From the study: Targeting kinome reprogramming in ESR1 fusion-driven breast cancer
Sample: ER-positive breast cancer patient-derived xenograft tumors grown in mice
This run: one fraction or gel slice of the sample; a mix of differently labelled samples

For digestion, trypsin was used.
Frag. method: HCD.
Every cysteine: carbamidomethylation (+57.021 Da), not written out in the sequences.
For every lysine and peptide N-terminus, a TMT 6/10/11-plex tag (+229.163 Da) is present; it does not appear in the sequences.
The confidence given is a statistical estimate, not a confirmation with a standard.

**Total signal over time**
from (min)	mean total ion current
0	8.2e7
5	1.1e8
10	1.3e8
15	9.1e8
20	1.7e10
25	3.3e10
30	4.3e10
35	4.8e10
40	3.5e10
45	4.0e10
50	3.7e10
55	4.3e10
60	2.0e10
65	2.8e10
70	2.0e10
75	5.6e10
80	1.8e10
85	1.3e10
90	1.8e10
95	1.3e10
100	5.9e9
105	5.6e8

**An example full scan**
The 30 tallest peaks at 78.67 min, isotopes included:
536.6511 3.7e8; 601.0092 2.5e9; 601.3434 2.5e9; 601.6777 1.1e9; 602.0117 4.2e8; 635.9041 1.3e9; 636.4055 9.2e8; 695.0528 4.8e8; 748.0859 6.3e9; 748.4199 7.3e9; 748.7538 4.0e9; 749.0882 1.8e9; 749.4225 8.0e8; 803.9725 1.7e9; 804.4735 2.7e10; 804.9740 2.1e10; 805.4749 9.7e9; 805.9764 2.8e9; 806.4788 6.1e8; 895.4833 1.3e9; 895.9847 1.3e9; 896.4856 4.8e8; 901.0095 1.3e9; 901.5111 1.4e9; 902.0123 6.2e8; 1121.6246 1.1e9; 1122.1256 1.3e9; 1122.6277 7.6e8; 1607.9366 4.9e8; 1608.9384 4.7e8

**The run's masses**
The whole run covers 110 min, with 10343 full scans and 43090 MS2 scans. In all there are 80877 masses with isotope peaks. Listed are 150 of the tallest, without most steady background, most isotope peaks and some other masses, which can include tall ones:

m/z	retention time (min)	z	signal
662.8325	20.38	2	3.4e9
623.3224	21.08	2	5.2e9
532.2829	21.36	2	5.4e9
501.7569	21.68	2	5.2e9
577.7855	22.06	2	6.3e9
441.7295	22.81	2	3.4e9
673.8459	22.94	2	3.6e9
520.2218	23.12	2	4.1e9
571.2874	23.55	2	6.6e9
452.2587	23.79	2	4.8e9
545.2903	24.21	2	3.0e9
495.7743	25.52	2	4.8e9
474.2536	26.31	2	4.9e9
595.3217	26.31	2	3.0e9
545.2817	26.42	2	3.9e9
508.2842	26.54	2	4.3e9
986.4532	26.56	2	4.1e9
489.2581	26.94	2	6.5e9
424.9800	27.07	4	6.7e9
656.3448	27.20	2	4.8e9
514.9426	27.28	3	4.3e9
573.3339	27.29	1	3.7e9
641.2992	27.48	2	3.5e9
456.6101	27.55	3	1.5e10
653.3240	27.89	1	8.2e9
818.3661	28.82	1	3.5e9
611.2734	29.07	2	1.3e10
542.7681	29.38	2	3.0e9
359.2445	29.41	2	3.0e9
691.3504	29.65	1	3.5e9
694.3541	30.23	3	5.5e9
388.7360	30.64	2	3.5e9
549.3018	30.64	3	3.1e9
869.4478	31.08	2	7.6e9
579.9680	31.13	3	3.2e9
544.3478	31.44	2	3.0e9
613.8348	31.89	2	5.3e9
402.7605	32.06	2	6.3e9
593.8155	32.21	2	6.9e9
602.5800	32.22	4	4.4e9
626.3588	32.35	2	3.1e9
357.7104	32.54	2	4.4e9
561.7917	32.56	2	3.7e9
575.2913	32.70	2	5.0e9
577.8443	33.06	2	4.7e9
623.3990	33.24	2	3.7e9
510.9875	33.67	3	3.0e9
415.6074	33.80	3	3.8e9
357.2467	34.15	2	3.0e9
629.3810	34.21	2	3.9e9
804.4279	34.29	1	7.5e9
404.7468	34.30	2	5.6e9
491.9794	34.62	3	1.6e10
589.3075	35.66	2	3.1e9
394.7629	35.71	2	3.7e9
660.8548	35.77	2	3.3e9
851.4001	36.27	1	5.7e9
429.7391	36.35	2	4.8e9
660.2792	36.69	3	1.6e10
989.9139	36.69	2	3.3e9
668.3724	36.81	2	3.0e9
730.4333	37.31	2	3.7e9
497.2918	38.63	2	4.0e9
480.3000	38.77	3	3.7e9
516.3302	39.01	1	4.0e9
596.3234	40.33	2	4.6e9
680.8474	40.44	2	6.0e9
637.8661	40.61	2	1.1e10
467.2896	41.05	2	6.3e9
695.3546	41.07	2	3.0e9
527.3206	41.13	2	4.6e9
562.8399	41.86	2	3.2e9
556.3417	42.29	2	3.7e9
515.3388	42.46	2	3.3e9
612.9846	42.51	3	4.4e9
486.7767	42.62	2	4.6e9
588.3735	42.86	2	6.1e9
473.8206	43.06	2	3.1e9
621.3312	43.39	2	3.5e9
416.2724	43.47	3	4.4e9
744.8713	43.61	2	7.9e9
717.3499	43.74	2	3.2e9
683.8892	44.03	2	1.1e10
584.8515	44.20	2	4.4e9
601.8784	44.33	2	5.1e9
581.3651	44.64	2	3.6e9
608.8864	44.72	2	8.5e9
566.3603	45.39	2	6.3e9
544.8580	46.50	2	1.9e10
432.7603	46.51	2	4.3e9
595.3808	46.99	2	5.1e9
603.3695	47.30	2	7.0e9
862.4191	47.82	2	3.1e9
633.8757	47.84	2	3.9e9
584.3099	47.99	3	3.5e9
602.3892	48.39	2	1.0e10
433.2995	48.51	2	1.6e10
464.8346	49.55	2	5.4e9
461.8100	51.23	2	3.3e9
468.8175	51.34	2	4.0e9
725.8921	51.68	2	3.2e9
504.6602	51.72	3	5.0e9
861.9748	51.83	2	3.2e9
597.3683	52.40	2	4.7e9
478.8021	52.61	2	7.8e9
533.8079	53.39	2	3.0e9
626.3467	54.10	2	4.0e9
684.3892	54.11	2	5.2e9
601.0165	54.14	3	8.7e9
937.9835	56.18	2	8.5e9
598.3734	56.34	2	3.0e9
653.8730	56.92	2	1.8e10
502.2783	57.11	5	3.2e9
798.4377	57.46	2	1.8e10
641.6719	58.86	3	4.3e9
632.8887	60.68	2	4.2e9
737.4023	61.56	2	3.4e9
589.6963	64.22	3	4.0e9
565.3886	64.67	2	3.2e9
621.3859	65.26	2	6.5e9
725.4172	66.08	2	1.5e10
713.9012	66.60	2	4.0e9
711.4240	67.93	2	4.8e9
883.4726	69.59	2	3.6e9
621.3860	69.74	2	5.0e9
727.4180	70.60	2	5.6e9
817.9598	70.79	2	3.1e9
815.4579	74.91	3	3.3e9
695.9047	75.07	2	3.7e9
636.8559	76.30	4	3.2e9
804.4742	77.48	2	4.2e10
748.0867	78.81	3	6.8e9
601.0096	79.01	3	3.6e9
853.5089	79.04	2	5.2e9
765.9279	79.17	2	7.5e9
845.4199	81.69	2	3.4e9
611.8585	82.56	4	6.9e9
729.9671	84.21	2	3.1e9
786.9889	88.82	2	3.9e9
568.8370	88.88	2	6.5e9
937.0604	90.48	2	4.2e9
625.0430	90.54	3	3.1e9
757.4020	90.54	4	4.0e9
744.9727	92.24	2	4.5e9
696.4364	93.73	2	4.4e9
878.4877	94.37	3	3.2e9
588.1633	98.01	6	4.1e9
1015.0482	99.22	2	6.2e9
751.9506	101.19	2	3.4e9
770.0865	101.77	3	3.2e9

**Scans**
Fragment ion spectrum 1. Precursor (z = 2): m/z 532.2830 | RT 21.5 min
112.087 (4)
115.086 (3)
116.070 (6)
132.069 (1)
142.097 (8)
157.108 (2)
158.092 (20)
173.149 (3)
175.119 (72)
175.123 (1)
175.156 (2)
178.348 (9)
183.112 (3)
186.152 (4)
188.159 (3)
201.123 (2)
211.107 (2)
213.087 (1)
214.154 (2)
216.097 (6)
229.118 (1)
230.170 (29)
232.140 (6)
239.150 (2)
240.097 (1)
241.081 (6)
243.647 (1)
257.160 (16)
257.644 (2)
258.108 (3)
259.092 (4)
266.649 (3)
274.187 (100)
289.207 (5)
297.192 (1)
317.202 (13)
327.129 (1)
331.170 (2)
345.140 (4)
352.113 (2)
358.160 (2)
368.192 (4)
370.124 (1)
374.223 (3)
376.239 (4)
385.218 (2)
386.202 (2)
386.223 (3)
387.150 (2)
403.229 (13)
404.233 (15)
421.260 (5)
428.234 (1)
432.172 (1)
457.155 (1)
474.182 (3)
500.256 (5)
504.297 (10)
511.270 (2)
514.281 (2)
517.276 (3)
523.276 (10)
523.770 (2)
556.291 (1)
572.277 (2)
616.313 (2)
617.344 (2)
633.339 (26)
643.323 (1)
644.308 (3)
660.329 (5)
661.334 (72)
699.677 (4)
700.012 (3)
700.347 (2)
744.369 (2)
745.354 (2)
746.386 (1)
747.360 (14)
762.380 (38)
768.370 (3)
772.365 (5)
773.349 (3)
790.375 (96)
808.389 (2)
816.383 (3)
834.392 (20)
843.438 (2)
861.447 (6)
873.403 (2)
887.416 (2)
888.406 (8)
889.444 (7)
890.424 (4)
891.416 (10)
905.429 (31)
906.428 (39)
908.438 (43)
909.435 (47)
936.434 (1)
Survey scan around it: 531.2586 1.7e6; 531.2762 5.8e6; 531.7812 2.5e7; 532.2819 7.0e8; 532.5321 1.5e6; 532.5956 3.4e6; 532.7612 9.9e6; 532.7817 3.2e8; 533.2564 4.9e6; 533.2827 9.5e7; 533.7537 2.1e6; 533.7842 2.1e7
Interpreted peaks: 175.119: y1 +R | 274.187: y2 +V | 403.229: y3 +E | 660.329: y5 +QE | 747.360: y6 +S | 317.202: b1 +S | 404.233: b2 +S | 661.334: b4 +QE | 790.375: b5 +E | 889.444: b6 +V | 157.108: y1-H2O | 158.092: y1-NH3 | 257.160: y2-NH3 | 385.218: y3-H2O | 386.202: y3-NH3 | 386.223: b2-H2O | 514.281: b3-H2O | 643.323: b4-H2O | 644.308: b4-NH3 | 772.365: b5-H2O | 773.349: b5-NH3 | 289.207: a1 | 376.239: a2 | 504.297: a3 | 633.339: a4 | 762.380: a5 | 861.447: a6 | 523.276: parent-H2O^2+ | 523.770: parent-NH3^2+ | 201.123: EV-CO internal | 211.107: EV-H2O internal | 216.097: SQ internal | 229.118: EV internal | 240.097: QE-H2O internal | 241.081: EE-H2O internal | 258.108: QE internal | 259.092: EE internal | 327.129: SQE-H2O internal | 345.140: SQE internal | 358.160: EEV internal | 387.150: QEE internal | 474.182: SQEE internal | 112.087: imm. R-NH3 | 230.170: cleaved tag
Best match: SSQEEVR, 95%

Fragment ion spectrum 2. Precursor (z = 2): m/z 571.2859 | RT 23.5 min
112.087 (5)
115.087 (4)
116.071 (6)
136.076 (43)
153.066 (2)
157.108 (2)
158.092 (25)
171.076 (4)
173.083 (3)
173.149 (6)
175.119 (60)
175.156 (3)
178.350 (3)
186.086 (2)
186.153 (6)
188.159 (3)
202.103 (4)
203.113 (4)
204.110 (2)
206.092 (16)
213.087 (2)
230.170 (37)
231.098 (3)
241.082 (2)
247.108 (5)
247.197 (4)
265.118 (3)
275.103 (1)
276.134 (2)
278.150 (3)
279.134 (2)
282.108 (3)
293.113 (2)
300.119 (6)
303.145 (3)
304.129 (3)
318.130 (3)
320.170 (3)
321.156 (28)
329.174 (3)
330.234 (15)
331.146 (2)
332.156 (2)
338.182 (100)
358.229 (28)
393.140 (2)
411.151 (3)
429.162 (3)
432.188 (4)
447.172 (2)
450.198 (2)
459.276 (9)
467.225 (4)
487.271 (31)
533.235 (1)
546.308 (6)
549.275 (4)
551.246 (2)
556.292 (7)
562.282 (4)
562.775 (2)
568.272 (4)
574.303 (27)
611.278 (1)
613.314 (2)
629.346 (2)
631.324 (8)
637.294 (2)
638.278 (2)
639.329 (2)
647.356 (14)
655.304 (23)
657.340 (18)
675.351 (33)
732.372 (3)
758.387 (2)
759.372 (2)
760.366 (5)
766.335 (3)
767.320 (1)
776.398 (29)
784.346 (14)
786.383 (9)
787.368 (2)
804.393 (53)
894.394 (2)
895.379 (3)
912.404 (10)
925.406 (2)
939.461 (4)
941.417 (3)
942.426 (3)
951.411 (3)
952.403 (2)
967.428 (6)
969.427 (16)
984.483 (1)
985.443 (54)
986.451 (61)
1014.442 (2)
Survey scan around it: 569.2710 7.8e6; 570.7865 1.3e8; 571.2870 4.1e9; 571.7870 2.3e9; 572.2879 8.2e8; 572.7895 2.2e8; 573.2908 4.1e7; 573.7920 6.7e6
Interpreted peaks: 175.119: y1 +R | 338.182: y2 +Y | 467.225: y3 +E | 568.272: y4 +T | 655.304: y5 +S | 784.346: y6 +E | 358.229: b1 +Q | 487.271: b2 +E | 574.303: b3 +S | 675.351: b4 +T | 804.393: b5 +E | 157.108: y1-H2O | 158.092: y1-NH3 | 320.170: y2-H2O | 321.156: y2-NH3 | 450.198: y3-NH3 | 551.246: y4-NH3 | 637.294: y5-H2O | 638.278: y5-NH3 | 766.335: y6-H2O | 767.320: y6-NH3 | 556.292: b3-H2O | 657.340: b4-H2O | 786.383: b5-H2O | 787.368: b5-NH3 | 330.234: a1 | 459.276: a2 | 546.308: a3 | 647.356: a4 | 776.398: a5 | 562.282: parent-H2O^2+ | 562.775: parent-NH3^2+ | 213.087: TE-H2O internal | 231.098: TE internal | 265.118: EY-CO internal | 275.103: EY-H2O internal | 293.113: EY internal | 300.119: EST-H2O internal | 318.130: EST internal | 447.172: ESTE internal | 112.087: imm. R-NH3 | 136.076: imm. Y | 230.170: cleaved tag
Best match: QESTEYR, 99%

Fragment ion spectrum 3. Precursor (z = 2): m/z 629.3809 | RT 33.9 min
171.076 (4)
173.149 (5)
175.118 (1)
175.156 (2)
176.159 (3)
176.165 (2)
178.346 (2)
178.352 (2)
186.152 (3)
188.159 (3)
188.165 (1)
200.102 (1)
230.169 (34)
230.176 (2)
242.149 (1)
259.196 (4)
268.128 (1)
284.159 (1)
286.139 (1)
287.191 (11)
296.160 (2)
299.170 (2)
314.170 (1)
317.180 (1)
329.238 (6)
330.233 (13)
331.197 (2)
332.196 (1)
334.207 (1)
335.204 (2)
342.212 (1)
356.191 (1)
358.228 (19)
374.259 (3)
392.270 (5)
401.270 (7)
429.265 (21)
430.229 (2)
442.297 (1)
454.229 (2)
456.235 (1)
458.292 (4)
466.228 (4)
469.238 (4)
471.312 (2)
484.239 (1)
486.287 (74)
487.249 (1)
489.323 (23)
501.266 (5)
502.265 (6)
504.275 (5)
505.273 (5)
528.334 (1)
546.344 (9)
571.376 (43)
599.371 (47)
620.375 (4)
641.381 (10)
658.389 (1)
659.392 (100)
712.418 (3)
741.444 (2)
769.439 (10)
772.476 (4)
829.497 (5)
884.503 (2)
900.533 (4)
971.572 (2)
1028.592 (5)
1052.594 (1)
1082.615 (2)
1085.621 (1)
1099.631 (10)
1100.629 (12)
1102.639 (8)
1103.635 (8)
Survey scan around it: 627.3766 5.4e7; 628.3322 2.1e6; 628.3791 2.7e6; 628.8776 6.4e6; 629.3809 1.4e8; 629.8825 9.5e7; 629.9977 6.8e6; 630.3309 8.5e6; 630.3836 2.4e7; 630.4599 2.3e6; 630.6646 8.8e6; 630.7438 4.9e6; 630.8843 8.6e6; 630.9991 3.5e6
Interpreted peaks: 489.323: y2 +P[Oxidation]K | 546.344: y3 +G | 659.392: y4 +P[Oxidation] | 772.476: y5 +L | 829.497: y6 +G | 900.533: y7 +A | 971.572: y8 +A | 287.191: b1 +G | 358.228: b2 +A | 429.265: b3 +A | 486.287: b4 +G | 599.371: b5 +L | 712.418: b6 +P[Oxidation] | 769.439: b7 +G | 471.312: y2-H2O | 528.334: y3-H2O | 641.381: y4-H2O | 259.196: a1 | 330.233: a2 | 401.270: a3 | 458.292: a4 | 571.376: a5 | 741.444: a7 | 620.375: parent-H2O^2+ | 171.076: P[Oxidation]G internal | 200.102: AAG internal | 242.149: AGL internal | 284.159: GLP[Oxidation] internal | 230.169: cleaved tag
Best match: GAAGLP[Oxidation]GP[Oxidation]K, 90%

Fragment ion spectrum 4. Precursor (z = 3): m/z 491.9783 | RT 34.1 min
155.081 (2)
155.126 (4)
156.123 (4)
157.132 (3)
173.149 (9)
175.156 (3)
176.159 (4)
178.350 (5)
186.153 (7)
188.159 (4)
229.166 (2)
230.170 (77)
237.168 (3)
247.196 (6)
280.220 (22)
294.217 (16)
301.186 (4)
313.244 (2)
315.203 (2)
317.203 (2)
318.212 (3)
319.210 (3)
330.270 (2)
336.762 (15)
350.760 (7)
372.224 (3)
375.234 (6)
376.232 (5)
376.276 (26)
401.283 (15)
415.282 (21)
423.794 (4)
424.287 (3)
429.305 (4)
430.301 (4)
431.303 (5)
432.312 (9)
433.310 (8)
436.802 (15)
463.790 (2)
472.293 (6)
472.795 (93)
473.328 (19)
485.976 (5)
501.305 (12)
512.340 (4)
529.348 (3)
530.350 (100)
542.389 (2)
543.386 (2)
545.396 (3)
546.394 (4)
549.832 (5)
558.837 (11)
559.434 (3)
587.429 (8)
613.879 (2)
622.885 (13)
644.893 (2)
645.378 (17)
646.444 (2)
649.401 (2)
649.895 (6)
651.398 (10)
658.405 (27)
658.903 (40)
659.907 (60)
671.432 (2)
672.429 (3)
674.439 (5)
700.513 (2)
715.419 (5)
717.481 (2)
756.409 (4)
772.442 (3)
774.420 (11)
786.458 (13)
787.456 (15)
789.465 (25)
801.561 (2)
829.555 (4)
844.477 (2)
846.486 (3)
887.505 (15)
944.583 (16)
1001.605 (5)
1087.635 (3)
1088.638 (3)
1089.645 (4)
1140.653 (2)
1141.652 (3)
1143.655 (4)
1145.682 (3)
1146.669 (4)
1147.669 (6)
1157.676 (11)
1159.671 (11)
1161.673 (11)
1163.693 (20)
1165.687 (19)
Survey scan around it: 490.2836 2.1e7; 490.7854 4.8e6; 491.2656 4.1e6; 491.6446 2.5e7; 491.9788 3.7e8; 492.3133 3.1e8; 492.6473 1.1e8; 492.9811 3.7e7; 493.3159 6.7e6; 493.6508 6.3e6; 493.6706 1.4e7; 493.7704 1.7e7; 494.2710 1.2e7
Interpreted peaks: 376.276: y1 +K | 473.328: y2 +P | 237.168: y2^2+ | 530.350: y3 +G | 645.378: y4 +D | 774.420: y5 +E | 887.505: y6 +L | 587.429: b1 +K | 294.217: b1^2+ | 700.513: b2 +L | 350.760: b2^2+ | 829.555: b3 +E | 415.282: b3^2+ | 944.583: b4 +D | 472.795: b4^2+ | 1001.605: b5 +G | 501.305: b5^2+ | 549.832: b6^2+ +P | 512.340: y3-H2O | 756.409: y5-H2O | 463.790: b4-H2O^2+ | 559.434: a1 | 801.561: a3 | 485.976: parent-H2O^3+ | 230.170: cleaved tag
Best match: KLEDGPK, 99%

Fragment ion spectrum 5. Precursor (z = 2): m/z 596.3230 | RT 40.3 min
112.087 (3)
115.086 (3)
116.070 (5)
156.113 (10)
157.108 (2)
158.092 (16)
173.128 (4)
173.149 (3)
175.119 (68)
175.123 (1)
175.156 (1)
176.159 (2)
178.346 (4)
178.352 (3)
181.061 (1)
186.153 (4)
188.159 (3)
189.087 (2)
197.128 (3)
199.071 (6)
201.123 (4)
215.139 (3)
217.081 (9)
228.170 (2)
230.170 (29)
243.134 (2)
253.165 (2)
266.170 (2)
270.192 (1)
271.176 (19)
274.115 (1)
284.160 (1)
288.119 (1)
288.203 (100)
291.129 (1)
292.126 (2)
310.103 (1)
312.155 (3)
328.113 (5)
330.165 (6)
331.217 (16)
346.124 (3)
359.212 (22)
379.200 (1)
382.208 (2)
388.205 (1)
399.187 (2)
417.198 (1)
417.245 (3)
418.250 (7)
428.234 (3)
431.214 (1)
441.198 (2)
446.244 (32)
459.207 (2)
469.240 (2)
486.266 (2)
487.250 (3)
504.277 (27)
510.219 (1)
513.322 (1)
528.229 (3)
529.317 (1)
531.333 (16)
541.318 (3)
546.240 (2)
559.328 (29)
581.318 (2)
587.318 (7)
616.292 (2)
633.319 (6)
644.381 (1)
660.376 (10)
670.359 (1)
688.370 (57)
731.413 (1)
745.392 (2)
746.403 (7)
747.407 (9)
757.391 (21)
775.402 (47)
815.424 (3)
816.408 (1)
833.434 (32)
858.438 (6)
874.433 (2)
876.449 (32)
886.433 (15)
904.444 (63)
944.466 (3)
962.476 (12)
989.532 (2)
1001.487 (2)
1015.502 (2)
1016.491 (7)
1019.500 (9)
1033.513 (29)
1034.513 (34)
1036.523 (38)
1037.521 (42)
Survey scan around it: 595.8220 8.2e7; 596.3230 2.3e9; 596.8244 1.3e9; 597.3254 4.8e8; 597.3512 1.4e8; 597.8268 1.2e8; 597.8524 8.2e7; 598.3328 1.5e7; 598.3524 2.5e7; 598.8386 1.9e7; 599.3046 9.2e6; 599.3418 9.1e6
Interpreted peaks: 175.119: y1 +R | 288.203: y2 +I | 417.245: y3 +E | 504.277: y4 +S | 633.319: y5 +E | 746.403: y6 +I | 833.434: y7 +S | 359.212: b1 +E | 446.244: b2 +S | 559.328: b3 +I | 688.370: b4 +E | 775.402: b5 +S | 904.444: b6 +E | 157.108: y1-H2O | 158.092: y1-NH3 | 270.192: y2-H2O | 271.176: y2-NH3 | 486.266: y4-H2O | 487.250: y4-NH3 | 616.292: y5-NH3 | 815.424: y7-H2O | 816.408: y7-NH3 | 428.234: b2-H2O | 541.318: b3-H2O | 670.359: b4-H2O | 757.391: b5-H2O | 886.433: b6-H2O | 331.217: a1 | 418.250: a2 | 531.333: a3 | 660.376: a4 | 747.407: a5 | 876.449: a6 | 587.318: parent-H2O^2+ | 173.128: SI-CO internal | 189.087: ES-CO internal | 199.071: ES-H2O internal | 201.123: SI internal | 215.139: IE-CO internal | 217.081: ES internal | 243.134: IE internal | 312.155: SIE-H2O internal | 328.113: ESE-H2O internal | 330.165: SIE internal | 346.124: ESE internal | 417.198: SIES internal | 459.207: IESE internal | 112.087: imm. R-NH3 | 230.170: cleaved tag
Best match: ESIESEIR, 99%

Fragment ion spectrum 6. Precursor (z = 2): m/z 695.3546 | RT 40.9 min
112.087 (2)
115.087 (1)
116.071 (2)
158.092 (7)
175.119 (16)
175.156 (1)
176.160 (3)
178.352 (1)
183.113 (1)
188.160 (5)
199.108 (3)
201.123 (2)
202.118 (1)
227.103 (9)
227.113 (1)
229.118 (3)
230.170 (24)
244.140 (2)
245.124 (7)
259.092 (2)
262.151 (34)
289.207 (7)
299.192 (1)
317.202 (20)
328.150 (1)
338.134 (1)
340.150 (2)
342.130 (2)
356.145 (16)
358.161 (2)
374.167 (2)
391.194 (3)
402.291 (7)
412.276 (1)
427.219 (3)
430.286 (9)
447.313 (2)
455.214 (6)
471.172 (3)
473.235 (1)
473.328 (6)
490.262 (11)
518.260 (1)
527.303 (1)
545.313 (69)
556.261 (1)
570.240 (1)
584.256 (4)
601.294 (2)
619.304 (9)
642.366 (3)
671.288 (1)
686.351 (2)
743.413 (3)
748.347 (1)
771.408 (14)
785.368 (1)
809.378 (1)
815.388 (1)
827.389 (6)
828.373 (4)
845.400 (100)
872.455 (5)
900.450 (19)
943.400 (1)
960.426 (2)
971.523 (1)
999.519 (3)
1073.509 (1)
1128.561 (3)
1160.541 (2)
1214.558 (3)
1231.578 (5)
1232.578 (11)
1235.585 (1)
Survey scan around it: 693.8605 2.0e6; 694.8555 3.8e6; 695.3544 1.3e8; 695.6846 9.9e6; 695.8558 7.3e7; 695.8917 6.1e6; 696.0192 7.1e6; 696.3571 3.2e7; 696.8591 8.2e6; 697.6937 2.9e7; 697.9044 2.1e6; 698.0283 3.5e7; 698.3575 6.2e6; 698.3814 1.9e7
Interpreted peaks: 175.119: y1 +R | 262.151: y2 +S | 391.194: y3 +E | 490.262: y4 +V | 619.304: y5 +E | 748.347: y6 +E | 845.400: y7 +P | 960.426: y8 +D | 1073.509: y9 +I | 317.202: b1 +S | 430.286: b2 +I | 545.313: b3 +D | 642.366: b4 +P | 771.408: b5 +E | 900.450: b6 +E | 999.519: b7 +V | 1128.561: b8 +E | 158.092: y1-NH3 | 244.140: y2-H2O | 245.124: y2-NH3 | 374.167: y3-NH3 | 473.235: y4-NH3 | 601.294: y5-H2O | 827.389: y7-H2O | 828.373: y7-NH3 | 943.400: y8-NH3 | 412.276: b2-H2O | 527.303: b3-H2O | 289.207: a1 | 402.291: a2 | 743.413: a5 | 872.455: a6 | 971.523: a7 | 686.351: parent-H2O^2+ | 199.108: PE-CO internal | 201.123: ID-CO internal | 227.103: PE internal | 229.118: ID internal | 259.092: EE internal | 338.134: PEE-H2O internal | 340.150: EEV-H2O internal | 342.130: DPE internal | 356.145: PEE internal | 358.161: EEV internal | 455.214: IDPE internal | 471.172: DPEE internal | 584.256: PEEVE internal | 671.288: PEEVES internal | 112.087: imm. R-NH3 | 230.170: cleaved tag
Best match: SIDPEEVESR, 99%

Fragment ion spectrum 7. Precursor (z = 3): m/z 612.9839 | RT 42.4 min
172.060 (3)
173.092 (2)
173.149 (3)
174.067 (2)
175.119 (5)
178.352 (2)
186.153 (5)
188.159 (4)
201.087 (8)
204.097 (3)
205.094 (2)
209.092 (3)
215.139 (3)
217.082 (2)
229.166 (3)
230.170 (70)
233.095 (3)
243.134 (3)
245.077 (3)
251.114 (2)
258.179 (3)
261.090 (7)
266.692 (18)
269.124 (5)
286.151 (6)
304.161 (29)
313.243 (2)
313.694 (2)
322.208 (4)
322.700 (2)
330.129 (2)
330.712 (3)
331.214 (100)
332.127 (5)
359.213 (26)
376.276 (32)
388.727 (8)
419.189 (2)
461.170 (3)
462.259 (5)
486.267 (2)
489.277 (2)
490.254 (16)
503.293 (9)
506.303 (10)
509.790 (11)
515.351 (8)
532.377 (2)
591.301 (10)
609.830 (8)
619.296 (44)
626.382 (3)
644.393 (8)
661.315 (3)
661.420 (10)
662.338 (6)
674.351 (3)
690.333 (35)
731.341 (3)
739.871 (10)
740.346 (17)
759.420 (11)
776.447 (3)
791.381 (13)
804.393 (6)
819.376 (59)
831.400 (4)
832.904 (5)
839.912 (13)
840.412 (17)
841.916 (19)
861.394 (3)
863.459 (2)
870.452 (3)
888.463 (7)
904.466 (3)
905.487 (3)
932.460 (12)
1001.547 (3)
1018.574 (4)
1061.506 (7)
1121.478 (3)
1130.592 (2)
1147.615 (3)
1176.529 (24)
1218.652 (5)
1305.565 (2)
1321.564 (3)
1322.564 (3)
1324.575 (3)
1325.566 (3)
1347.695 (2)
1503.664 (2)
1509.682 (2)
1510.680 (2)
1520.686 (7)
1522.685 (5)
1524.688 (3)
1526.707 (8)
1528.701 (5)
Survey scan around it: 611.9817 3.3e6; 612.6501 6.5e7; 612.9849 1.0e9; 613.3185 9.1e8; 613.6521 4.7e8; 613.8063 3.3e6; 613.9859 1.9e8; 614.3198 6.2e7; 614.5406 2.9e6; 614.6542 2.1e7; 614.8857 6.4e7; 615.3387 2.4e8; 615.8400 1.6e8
Interpreted peaks: 376.276: y1 +K | 532.377: y2 +R | 266.692: y2^2+ | 661.420: y3 +E | 331.214: y3^2+ | 776.447: y4 +D | 388.727: y4^2+ | 905.487: y5 +E | 1018.574: y6 +L | 509.790: y6^2+ | 1147.615: y7 +E | 1218.652: y8 +A | 609.830: y8^2+ | 1347.695: y9 +E | 674.351: y9^2+ | 739.871: y10^2+ +M | 359.213: b1 +E | 490.254: b2 +M | 619.296: b3 +E | 690.333: b4 +A | 819.376: b5 +E | 932.460: b6 +L | 1061.506: b7 +E | 1176.529: b8 +D | 1305.565: b9 +E | 731.341: b10^2+ +R | 515.351: y2-NH3 | 258.179: y2-NH3^2+ | 644.393: y3-NH3 | 322.208: y3-H2O^2+ | 322.700: y3-NH3^2+ | 759.420: y4-NH3 | 888.463: y5-NH3 | 1001.547: y6-NH3 | 1130.592: y7-NH3 | 462.259: a2 | 591.301: a3 | 662.338: a4 | 791.381: a5 | 904.466: a6 | 173.092: EA-CO internal | 201.087: EA internal | 215.139: EL-CO internal | 217.082: ED-CO internal | 233.095: ME-CO internal | 243.134: EL internal | 245.077: ED internal | 261.090: ME internal | 286.151: ER internal | 330.129: EAE internal | 332.127: MEA internal | 461.170: MEAE internal | 230.170: cleaved tag
Best match: EMEAELEDERK, 99%

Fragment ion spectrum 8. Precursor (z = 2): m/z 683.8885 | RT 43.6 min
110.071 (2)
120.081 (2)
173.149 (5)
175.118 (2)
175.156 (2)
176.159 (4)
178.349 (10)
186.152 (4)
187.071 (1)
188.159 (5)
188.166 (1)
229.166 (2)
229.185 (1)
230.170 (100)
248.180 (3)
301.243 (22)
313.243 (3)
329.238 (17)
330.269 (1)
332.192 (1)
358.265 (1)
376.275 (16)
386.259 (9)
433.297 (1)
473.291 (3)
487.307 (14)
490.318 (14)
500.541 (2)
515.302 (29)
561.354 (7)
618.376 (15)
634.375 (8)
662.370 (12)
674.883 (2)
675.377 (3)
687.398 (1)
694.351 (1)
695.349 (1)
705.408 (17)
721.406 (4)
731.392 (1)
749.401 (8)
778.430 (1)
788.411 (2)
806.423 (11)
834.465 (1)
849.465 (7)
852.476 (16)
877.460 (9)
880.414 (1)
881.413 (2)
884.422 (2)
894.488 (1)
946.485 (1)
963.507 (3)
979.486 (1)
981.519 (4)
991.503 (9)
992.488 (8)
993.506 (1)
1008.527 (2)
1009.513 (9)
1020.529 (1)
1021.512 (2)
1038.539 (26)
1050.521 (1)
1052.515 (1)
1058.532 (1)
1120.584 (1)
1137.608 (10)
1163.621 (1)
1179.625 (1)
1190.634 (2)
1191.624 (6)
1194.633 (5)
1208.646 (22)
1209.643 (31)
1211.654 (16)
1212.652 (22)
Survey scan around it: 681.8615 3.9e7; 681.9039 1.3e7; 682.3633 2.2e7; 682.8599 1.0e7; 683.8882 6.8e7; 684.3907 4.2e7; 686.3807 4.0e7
Interpreted peaks: 376.275: y1 +K | 490.318: y2 +N | 561.354: y3 +A | 618.376: y4 +G | 705.408: y5 +S | 852.476: y6 +F | 981.519: y7 +E | 1038.539: y8 +G | 329.238: b1 +V | 386.259: b2 +G | 515.302: b3 +E | 662.370: b4 +F | 749.401: b5 +S | 806.423: b6 +G | 877.460: b7 +A | 991.503: b8 +N | 473.291: y2-NH3 | 687.398: y5-H2O | 834.465: y6-H2O | 963.507: y7-H2O | 1020.529: y8-H2O | 1021.512: y8-NH3 | 731.392: b5-H2O | 788.411: b6-H2O | 301.243: a1 | 358.265: a2 | 487.307: a3 | 634.375: a4 | 721.406: a5 | 778.430: a6 | 849.465: a7 | 674.883: parent-H2O^2+ | 675.377: parent-NH3^2+ | 187.071: GE internal | 120.081: imm. F | 230.170: cleaved tag
Best match: VGEFSGANK, 99%

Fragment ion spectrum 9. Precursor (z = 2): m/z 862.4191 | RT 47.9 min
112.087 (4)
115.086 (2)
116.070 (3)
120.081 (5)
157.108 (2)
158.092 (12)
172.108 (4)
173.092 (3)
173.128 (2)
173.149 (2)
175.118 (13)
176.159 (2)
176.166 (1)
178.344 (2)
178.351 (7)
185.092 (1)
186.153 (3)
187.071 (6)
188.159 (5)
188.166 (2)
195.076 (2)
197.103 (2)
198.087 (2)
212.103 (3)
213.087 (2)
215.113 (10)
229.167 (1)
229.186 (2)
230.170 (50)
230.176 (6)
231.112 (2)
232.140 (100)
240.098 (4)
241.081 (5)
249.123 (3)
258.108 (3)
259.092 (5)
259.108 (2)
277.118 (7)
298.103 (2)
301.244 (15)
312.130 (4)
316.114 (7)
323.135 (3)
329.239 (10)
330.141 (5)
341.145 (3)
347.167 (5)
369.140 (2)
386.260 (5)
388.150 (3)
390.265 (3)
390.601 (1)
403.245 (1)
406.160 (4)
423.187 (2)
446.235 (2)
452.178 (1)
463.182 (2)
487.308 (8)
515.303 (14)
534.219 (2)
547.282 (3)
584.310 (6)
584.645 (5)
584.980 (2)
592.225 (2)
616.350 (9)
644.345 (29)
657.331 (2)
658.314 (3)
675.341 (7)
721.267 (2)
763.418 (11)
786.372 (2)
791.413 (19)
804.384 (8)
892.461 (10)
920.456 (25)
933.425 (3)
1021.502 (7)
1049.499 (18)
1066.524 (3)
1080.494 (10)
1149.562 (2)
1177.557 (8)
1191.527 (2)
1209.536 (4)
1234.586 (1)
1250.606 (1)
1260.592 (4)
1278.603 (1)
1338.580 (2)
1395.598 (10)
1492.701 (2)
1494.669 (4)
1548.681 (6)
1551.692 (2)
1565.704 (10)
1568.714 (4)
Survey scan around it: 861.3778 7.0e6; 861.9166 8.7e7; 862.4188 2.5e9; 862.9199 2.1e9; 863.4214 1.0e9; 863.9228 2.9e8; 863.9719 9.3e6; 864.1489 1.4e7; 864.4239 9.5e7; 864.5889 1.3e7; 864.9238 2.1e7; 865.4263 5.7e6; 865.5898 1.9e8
Interpreted peaks: 175.118: y1 +R | 232.140: y2 +G | 347.167: y3 +D | 446.235: y4 +V | 547.282: y5 +T | 675.341: y6 +Q | 804.384: y7 +E | 933.425: y8 +E | 1080.494: y9 +F | 1209.536: y10 +E | 1338.580: y11 +E | 1395.598: y12 +G | 329.239: b1 +V | 386.260: b2 +G | 515.303: b3 +E | 644.345: b4 +E | 791.413: b5 +F | 920.456: b6 +E | 1049.499: b7 +E | 1177.557: b8 +Q | 1278.603: b9 +T | 1492.701: b11 +VD | 157.108: y1-H2O | 158.092: y1-NH3 | 215.113: y2-NH3 | 330.141: y3-NH3 | 657.331: y6-H2O | 658.314: y6-NH3 | 786.372: y7-H2O | 1191.527: y10-H2O | 1260.592: b9-H2O | 301.244: a1 | 487.308: a3 | 616.350: a4 | 763.418: a5 | 892.461: a6 | 1021.502: a7 | 1149.562: a8 | 1250.606: a9 | 187.071: GE internal | 240.098: EQ-H2O internal | 241.081: EE-H2O internal | 249.123: EF-CO internal | 258.108: EQ internal | 259.092: EE internal | 259.108: EF-H2O internal | 277.118: EF internal | 298.103: GEE-H2O internal | 316.114: GEE internal | 388.150: EEF-H2O internal | 406.160: EEF internal | 463.182: GEEF internal | 534.219: FEEQ internal | 112.087: imm. R-NH3 | 120.081: imm. F | 230.170: cleaved tag
Best match: VGEEFEEQTVDGR, 99%

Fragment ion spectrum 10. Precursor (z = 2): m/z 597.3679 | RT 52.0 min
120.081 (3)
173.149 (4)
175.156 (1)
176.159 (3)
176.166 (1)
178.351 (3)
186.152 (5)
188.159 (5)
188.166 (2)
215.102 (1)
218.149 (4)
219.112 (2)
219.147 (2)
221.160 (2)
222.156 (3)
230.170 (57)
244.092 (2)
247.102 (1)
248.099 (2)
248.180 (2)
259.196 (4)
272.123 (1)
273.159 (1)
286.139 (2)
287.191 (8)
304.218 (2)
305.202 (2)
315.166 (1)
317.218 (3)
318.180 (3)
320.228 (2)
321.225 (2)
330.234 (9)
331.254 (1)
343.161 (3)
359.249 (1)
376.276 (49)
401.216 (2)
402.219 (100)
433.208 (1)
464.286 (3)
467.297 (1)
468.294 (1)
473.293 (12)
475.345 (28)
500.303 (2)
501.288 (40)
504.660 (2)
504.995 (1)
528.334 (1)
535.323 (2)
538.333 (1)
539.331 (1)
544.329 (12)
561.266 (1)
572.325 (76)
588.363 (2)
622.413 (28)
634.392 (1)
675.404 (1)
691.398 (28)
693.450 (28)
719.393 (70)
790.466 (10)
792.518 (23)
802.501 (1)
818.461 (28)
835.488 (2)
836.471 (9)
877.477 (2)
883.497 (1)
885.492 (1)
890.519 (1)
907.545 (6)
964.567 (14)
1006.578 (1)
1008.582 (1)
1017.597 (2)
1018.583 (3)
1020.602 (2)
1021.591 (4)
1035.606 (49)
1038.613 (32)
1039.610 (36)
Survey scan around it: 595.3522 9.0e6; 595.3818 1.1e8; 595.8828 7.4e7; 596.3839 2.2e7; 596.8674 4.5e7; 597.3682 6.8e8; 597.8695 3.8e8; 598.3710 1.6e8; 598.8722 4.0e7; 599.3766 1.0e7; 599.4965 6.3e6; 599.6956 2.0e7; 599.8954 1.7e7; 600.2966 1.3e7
Interpreted peaks: 376.276: y1 +K | 475.345: y2 +V | 622.413: y3 +F | 693.450: y4 +A | 792.518: y5 +V | 907.545: y6 +D | 287.191: b1 +G | 402.219: b2 +D | 501.288: b3 +V | 572.325: b4 +A | 719.393: b5 +F | 818.461: b6 +V | 359.249: y1-NH3 | 890.519: y6-NH3 | 259.196: a1 | 473.293: a3 | 544.329: a4 | 691.398: a5 | 790.466: a6 | 588.363: parent-H2O^2+ | 215.102: DV internal | 219.112: AF internal | 286.139: DVA internal | 318.180: VAF internal | 433.208: DVAF internal | 120.081: imm. F | 230.170: cleaved tag
Best match: GDVAFVK, 99%

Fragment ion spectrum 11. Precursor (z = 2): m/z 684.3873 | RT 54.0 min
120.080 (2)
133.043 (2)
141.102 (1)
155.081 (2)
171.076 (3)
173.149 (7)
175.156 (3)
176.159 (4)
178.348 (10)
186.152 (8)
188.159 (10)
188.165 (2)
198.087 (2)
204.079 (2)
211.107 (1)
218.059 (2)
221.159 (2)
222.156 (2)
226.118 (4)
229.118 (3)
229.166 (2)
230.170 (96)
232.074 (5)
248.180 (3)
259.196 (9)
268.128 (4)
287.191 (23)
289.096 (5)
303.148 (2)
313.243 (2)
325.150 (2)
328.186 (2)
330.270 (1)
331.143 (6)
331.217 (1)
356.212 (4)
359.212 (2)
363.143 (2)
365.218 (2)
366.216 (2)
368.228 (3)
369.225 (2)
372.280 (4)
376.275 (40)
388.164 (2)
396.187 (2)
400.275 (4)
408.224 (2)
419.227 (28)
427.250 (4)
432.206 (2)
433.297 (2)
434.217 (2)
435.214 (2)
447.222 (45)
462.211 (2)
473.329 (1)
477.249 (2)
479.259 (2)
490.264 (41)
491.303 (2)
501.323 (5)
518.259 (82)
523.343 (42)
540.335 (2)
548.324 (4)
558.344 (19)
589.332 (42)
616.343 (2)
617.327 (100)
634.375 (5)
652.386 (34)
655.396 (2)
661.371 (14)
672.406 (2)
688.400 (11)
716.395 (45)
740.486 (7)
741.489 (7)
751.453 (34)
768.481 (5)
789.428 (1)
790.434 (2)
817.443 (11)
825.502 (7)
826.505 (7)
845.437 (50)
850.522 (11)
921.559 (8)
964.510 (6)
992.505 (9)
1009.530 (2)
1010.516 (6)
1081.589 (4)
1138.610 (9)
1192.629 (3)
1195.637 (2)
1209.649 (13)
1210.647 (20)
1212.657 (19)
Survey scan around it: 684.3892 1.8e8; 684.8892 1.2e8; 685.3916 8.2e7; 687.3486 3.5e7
Interpreted peaks: 376.275: y1 +K | 523.343: y2 +F | 652.386: y3 +E | 751.453: y4 +V | 850.522: y5 +V | 921.559: y6 +A | 1081.589: y7 +C | 287.191: b1 +G | 447.222: b2 +C | 518.259: b3 +A | 617.327: b4 +V | 716.395: b5 +V | 845.437: b6 +E | 992.505: b7 +F | 634.375: y3-H2O | 259.196: a1 | 419.227: a2 | 490.264: a3 | 589.332: a4 | 688.400: a5 | 817.443: a6 | 964.510: a7 | 204.079: CA-CO internal | 211.107: VE-H2O internal | 229.118: VE internal | 232.074: CA internal | 328.186: VVE internal | 331.143: CAV internal | 120.080: imm. F | 133.043: imm. C(cam) | 230.170: cleaved tag
Best match: GCAVVEFK, 99%

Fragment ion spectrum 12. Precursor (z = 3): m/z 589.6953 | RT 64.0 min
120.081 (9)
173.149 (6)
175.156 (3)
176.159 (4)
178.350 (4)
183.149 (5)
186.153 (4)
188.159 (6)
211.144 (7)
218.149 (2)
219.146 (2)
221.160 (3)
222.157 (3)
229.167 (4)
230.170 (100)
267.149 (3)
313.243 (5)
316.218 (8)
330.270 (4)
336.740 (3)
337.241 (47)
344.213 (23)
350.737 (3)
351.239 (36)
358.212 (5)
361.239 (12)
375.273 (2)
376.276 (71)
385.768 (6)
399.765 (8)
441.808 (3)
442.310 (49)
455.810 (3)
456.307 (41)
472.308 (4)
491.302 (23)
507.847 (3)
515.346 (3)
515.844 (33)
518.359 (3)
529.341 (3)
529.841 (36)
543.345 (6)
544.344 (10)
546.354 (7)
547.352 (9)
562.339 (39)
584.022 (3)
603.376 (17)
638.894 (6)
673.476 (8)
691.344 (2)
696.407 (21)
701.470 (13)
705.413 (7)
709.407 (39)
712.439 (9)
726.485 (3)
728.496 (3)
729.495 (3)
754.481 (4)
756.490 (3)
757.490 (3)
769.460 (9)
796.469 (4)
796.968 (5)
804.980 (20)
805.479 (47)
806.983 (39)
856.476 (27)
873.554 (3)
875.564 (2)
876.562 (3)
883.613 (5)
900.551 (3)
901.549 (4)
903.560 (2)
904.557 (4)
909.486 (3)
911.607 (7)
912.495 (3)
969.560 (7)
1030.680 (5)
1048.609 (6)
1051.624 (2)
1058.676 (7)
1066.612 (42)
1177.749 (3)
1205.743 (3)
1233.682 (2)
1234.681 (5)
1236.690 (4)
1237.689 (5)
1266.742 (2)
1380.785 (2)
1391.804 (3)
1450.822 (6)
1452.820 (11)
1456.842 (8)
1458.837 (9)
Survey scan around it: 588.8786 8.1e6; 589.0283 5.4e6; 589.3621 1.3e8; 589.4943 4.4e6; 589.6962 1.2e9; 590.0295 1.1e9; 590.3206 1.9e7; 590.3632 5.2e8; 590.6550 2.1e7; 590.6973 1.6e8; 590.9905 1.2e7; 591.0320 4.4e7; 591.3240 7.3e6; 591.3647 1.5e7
Interpreted peaks: 376.276: y1 +K | 491.302: y2 +D | 562.339: y3 +A | 709.407: y4 +F | 856.476: y5 +F | 969.560: y6 +L | 1066.612: y7 +P | 712.439: y8^2+ +K | 344.213: b1 +N | 701.470: b2 +K | 351.239: b2^2+ | 399.765: b3^2+ +P | 911.607: b4 +L | 456.307: b4^2+ | 1058.676: b5 +F | 529.841: b5^2+ | 1205.743: b6 +F | 603.376: b6^2+ | 638.894: b7^2+ +A | 1391.804: b8 +D | 696.407: b8^2+ | 1048.609: y7-H2O | 316.218: a1 | 673.476: a2 | 883.613: a4 | 1030.680: a5 | 1177.749: a6 | 584.022: parent-NH3^3+ | 183.149: PL-CO internal | 211.144: PL internal | 358.212: PLF internal | 691.344: PLFFAD internal | 120.081: imm. F | 230.170: cleaved tag
Best match: NKPLFFADK, 99%

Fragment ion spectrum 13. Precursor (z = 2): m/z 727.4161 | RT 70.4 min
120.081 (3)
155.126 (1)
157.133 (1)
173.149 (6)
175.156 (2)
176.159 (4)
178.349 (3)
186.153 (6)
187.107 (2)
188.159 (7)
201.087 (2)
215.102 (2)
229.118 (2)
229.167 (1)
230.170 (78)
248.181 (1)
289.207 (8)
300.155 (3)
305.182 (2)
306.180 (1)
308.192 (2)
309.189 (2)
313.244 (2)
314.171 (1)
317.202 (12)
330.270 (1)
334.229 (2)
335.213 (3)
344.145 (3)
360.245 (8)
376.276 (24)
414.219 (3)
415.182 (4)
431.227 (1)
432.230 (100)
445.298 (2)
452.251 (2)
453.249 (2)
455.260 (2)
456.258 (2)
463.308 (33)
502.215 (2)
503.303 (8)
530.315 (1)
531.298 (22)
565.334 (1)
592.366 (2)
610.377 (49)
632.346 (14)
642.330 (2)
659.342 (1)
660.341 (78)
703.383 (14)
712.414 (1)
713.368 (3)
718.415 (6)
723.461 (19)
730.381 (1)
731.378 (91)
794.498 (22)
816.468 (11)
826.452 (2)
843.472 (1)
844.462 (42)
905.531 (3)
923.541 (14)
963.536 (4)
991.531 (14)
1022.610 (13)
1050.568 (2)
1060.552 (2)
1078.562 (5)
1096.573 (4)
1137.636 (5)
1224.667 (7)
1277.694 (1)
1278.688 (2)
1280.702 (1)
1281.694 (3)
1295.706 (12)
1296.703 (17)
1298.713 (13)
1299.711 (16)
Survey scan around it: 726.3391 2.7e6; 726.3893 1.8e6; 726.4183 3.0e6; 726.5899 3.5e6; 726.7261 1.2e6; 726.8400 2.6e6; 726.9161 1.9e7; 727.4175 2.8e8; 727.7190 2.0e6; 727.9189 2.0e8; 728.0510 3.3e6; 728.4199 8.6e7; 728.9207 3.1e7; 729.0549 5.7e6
Interpreted peaks: 376.276: y1 +K | 463.308: y2 +S | 610.377: y3 +F | 723.461: y4 +I | 794.498: y5 +A | 923.541: y6 +E | 1022.610: y7 +V | 1137.636: y8 +D | 317.202: b1 +S | 432.230: b2 +D | 531.298: b3 +V | 660.341: b4 +E | 731.378: b5 +A | 844.462: b6 +I | 991.531: b7 +F | 1078.562: b8 +S | 445.298: y2-H2O | 592.366: y3-H2O | 905.531: y6-H2O | 414.219: b2-H2O | 642.330: b4-H2O | 713.368: b5-H2O | 826.452: b6-H2O | 1060.552: b8-H2O | 289.207: a1 | 503.303: a3 | 632.346: a4 | 703.383: a5 | 816.468: a6 | 963.536: a7 | 1050.568: a8 | 718.415: parent-H2O^2+ | 187.107: DV-CO internal | 201.087: EA internal | 215.102: DV internal | 229.118: VE internal | 300.155: VEA internal | 314.171: EAI internal | 344.145: DVE internal | 415.182: DVEA internal | 120.081: imm. F | 230.170: cleaved tag
Best match: SDVEAIFSK, 99%

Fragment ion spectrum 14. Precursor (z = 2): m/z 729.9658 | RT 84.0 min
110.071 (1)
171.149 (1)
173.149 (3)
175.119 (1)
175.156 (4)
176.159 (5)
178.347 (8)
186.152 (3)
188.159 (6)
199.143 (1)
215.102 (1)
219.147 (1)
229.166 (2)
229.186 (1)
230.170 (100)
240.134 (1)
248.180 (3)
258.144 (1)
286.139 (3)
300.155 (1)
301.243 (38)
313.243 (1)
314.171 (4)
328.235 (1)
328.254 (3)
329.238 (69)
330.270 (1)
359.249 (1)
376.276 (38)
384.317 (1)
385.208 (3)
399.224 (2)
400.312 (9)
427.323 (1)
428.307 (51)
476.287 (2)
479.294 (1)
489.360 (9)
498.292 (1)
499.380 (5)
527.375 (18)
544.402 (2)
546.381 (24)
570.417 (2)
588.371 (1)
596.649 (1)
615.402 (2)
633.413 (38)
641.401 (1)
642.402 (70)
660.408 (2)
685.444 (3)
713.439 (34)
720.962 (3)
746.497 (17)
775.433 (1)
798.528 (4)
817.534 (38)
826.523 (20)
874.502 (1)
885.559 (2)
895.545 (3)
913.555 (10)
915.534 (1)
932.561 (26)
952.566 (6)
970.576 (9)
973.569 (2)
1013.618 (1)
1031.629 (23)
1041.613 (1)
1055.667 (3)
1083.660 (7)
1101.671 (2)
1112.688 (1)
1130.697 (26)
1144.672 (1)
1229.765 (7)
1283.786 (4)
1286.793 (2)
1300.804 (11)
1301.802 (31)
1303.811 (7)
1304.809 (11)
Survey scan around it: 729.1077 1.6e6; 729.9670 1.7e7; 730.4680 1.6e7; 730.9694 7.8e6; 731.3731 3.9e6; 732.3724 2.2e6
Interpreted peaks: 376.276: y1 +K | 489.360: y2 +L | 546.381: y3 +G | 633.413: y4 +S | 746.497: y5 +L | 817.534: y6 +A | 932.561: y7 +D | 1031.629: y8 +V | 1130.697: y9 +V | 329.238: b1 +V | 428.307: b2 +V | 527.375: b3 +V | 642.402: b4 +D | 713.439: b5 +A | 826.523: b6 +L | 913.555: b7 +S | 970.576: b8 +G | 1083.660: b9 +L | 359.249: y1-NH3 | 615.402: y4-H2O | 915.534: y7-NH3 | 1013.618: y8-H2O | 1112.688: y9-H2O | 895.545: b7-H2O | 952.566: b8-H2O | 301.243: a1 | 400.312: a2 | 499.380: a3 | 685.444: a5 | 798.528: a6 | 885.559: a7 | 1055.667: a9 | 720.962: parent-H2O^2+ | 171.149: VV-CO internal | 199.143: VV internal | 215.102: VD internal | 240.134: LSG-H2O internal | 258.144: LSG internal | 286.139: VDA internal | 300.155: DAL internal | 314.171: VVD internal | 385.208: VVDA internal | 399.224: VDAL internal | 230.170: cleaved tag
Best match: VVVDALSGLK, 99%

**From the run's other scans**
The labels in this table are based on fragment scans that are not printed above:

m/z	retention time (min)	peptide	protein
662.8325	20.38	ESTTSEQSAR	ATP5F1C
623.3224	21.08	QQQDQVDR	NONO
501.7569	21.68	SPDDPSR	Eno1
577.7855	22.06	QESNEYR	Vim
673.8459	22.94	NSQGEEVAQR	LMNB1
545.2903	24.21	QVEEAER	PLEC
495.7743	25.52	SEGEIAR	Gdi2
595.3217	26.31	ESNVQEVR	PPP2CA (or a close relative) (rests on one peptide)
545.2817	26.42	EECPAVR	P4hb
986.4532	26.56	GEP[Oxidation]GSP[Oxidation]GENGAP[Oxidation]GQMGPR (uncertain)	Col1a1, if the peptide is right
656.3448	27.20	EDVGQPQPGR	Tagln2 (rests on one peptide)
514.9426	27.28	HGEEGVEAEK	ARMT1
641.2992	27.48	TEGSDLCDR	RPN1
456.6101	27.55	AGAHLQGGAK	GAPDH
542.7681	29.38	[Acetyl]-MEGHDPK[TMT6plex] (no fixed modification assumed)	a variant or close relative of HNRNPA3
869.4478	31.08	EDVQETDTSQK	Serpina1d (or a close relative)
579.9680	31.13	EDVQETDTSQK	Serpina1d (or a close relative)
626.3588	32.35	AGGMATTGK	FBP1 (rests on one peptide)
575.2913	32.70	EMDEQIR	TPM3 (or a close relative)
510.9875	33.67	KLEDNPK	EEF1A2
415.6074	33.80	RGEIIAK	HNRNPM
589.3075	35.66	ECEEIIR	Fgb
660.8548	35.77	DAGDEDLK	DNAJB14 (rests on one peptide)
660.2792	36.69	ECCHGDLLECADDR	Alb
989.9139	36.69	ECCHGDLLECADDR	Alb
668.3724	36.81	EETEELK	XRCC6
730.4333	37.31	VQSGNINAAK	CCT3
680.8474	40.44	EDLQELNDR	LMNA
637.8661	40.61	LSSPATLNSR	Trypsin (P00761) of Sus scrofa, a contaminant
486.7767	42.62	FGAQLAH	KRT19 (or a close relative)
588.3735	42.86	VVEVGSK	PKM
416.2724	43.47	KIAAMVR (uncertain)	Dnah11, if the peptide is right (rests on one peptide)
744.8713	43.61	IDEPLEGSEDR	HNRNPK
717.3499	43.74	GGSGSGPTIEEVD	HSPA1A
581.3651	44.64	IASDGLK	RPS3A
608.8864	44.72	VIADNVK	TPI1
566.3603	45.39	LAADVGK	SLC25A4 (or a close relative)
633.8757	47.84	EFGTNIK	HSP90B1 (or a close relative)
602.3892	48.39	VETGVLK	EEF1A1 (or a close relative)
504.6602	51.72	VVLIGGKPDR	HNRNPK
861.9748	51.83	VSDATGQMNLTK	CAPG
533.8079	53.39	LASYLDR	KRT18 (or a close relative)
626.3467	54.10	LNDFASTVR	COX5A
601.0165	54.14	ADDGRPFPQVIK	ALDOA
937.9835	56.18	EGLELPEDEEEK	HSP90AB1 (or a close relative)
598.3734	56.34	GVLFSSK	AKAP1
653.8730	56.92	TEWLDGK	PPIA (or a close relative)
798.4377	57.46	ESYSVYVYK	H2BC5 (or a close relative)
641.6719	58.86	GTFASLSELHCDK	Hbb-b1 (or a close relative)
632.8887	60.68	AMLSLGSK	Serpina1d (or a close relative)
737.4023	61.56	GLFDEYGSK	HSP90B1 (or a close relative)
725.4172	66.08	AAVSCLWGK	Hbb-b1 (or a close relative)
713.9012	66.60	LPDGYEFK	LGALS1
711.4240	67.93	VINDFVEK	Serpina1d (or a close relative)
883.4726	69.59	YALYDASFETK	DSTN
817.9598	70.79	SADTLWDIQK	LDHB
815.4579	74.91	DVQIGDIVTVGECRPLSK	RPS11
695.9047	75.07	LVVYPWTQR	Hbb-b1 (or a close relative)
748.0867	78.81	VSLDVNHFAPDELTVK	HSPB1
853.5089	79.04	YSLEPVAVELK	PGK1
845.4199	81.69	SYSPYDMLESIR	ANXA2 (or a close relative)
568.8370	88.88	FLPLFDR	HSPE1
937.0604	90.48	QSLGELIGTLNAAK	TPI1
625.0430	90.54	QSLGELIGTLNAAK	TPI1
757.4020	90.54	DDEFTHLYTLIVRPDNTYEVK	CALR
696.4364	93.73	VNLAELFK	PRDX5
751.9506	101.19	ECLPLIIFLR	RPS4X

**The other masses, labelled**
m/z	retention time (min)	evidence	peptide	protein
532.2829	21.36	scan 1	SSQEEVR	HNRNPF (or a close relative)
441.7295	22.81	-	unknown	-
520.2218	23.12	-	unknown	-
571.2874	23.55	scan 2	QESTEYR	VIM
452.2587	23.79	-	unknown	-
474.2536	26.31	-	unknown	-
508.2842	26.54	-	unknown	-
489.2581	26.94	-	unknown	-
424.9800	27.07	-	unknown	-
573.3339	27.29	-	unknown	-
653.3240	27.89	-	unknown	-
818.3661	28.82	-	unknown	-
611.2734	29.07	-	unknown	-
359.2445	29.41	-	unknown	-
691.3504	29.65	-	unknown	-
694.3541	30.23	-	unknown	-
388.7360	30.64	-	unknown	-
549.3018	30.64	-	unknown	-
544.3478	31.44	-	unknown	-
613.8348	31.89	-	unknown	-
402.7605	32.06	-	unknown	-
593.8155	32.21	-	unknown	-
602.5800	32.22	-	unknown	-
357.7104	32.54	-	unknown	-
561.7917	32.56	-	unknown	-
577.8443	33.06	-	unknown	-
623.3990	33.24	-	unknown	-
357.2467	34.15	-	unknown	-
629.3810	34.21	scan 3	GAAGLP[Oxidation]GP[Oxidation]K	Col1a1
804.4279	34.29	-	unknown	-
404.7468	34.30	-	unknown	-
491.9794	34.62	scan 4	KLEDGPK	EEF1A1 (or a close relative)
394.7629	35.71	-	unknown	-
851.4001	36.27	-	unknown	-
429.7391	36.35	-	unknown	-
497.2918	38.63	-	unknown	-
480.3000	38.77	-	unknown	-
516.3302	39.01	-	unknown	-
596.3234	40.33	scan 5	ESIESEIR	VCP
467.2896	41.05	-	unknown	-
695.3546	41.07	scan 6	SIDPEEVESR	MLV-related proviral Env polyprotein (P10404) (or a close relative)
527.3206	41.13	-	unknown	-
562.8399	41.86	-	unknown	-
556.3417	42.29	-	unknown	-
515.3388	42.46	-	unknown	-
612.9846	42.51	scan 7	EMEAELEDERK	Myh9
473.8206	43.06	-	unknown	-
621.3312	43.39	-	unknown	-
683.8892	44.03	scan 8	VGEFSGANK	TXN
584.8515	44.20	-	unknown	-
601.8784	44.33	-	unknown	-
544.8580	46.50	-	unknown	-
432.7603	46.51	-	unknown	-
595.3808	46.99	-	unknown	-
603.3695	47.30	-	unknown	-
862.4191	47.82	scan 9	VGEEFEEQTVDGR	CRABP2
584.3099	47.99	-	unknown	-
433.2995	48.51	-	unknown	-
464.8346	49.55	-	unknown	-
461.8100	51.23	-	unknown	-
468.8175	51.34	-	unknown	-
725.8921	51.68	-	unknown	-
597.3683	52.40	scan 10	GDVAFVK	Tf (or a close relative)
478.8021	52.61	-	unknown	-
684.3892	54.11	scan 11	GCAVVEFK	HNRNPM
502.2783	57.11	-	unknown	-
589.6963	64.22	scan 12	NKPLFFADK	ANXA6
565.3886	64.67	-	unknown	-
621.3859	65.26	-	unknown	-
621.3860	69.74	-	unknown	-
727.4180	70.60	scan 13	SDVEAIFSK	HNRNPC (or a close relative)
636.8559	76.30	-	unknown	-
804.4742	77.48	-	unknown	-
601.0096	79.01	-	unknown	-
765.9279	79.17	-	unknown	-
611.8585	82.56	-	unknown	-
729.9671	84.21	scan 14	VVVDALSGLK	CKMT1A (or a close relative)
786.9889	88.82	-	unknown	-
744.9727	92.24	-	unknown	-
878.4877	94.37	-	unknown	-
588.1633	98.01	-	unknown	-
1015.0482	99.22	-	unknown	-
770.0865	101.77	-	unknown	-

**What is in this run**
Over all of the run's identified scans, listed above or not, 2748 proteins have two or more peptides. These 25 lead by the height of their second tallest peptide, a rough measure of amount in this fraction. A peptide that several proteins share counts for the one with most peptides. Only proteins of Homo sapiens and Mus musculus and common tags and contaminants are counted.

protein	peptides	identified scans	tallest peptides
Albumin (Alb, P07724, Mus musculus)	33	136	3.8e10 1.6e10 2.8e9
Elongation factor 1-alpha 1 (EEF1A1, P68104, Homo sapiens) (or a close relative)	7	37	1.6e10 1.0e10 5.4e8
Heterogeneous nuclear ribonucleoprotein K (HNRNPK, P61978, Homo sapiens)	14	52	7.9e9 5.0e9 8.4e8
Alpha-1-antitrypsin 1-4 (Serpina1d, Q00897, Mus musculus)	14	50	7.6e9 4.8e9 4.2e9
Hemoglobin subunit beta-1 (Hbb-b1, P02088, Mus musculus)	22	98	1.5e10 4.3e9 3.7e9
Collagen alpha-1(I) chain (Col1a1, P11087, Mus musculus)	9	21	4.1e9 3.9e9 1.6e9
Heterogeneous nuclear ribonucleoprotein M (HNRNPM, P52272, Homo sapiens)	12	18	5.2e9 3.8e9 2.9e9
Destrin (DSTN, P60981, Homo sapiens)	3	7	4.1e9 3.6e9 1.3e8
Endoplasmin (HSP90B1, P14625, Homo sapiens)	14	37	3.9e9 3.4e9 1.7e9
Heat shock 70 kDa protein 1A (HSPA1A, P0DMV8, Homo sapiens)	13	31	1.0e10 3.2e9 6.6e7
Triosephosphate isomerase (TPI1, P60174, Homo sapiens)	8	45	8.5e9 3.1e9 1.7e9
Keratin, type I cytoskeletal 18 (KRT18, P05783, Homo sapiens)	12	28	3.1e9 3.0e9 2.2e8
Heat shock protein beta-1 (HSPB1, P04792, Homo sapiens)	12	100	6.8e9 2.8e9 7.8e8
Myosin-9 (Myh9, Q8VDD5, Mus musculus)	29	70	4.4e9 2.8e9 2.6e9
Lamin-B1 (LMNB1, P20700, Homo sapiens)	5	6	3.6e9 2.7e9 2.0e8
Dolichyl-diphosphooligosaccharide--protein glycosyltransferase subunit 1 (RPN1, P04843, Homo sapiens)	4	4	3.5e9 2.7e9 1.6e7
Heterogeneous nuclear ribonucleoproteins C1/C2 (HNRNPC, P07910, Homo sapiens)	5	17	5.6e9 2.6e9 9.6e7
Cathepsin D (CTSD, P07339, Homo sapiens)	7	21	3.7e9 2.3e9 1.1e9
Filamin-B (FLNB, O75369, Homo sapiens)	32	48	2.3e9 2.1e9 1.9e9
Plectin (PLEC, Q15149, Homo sapiens)	34	36	3.0e9 2.1e9 2.0e9
Annexin A6 (ANXA6, P08133, Homo sapiens)	8	32	4.0e9 2.1e9 1.3e9
Small ribosomal subunit protein eS4, X isoform (RPS4X, P62701, Homo sapiens)	5	8	3.4e9 2.1e9 2.4e8
Annexin A2 (ANXA2, P07355, Homo sapiens)	6	25	3.4e9 2.0e9 3.7e8
Polypyrimidine tract-binding protein 1 (PTBP1, P26599, Homo sapiens)	10	21	2.3e9 2.0e9 3.2e7
Fibrillin-1 (Fbn1, Q61554, Mus musculus)	20	39	2.4e9 1.9e9 9.8e8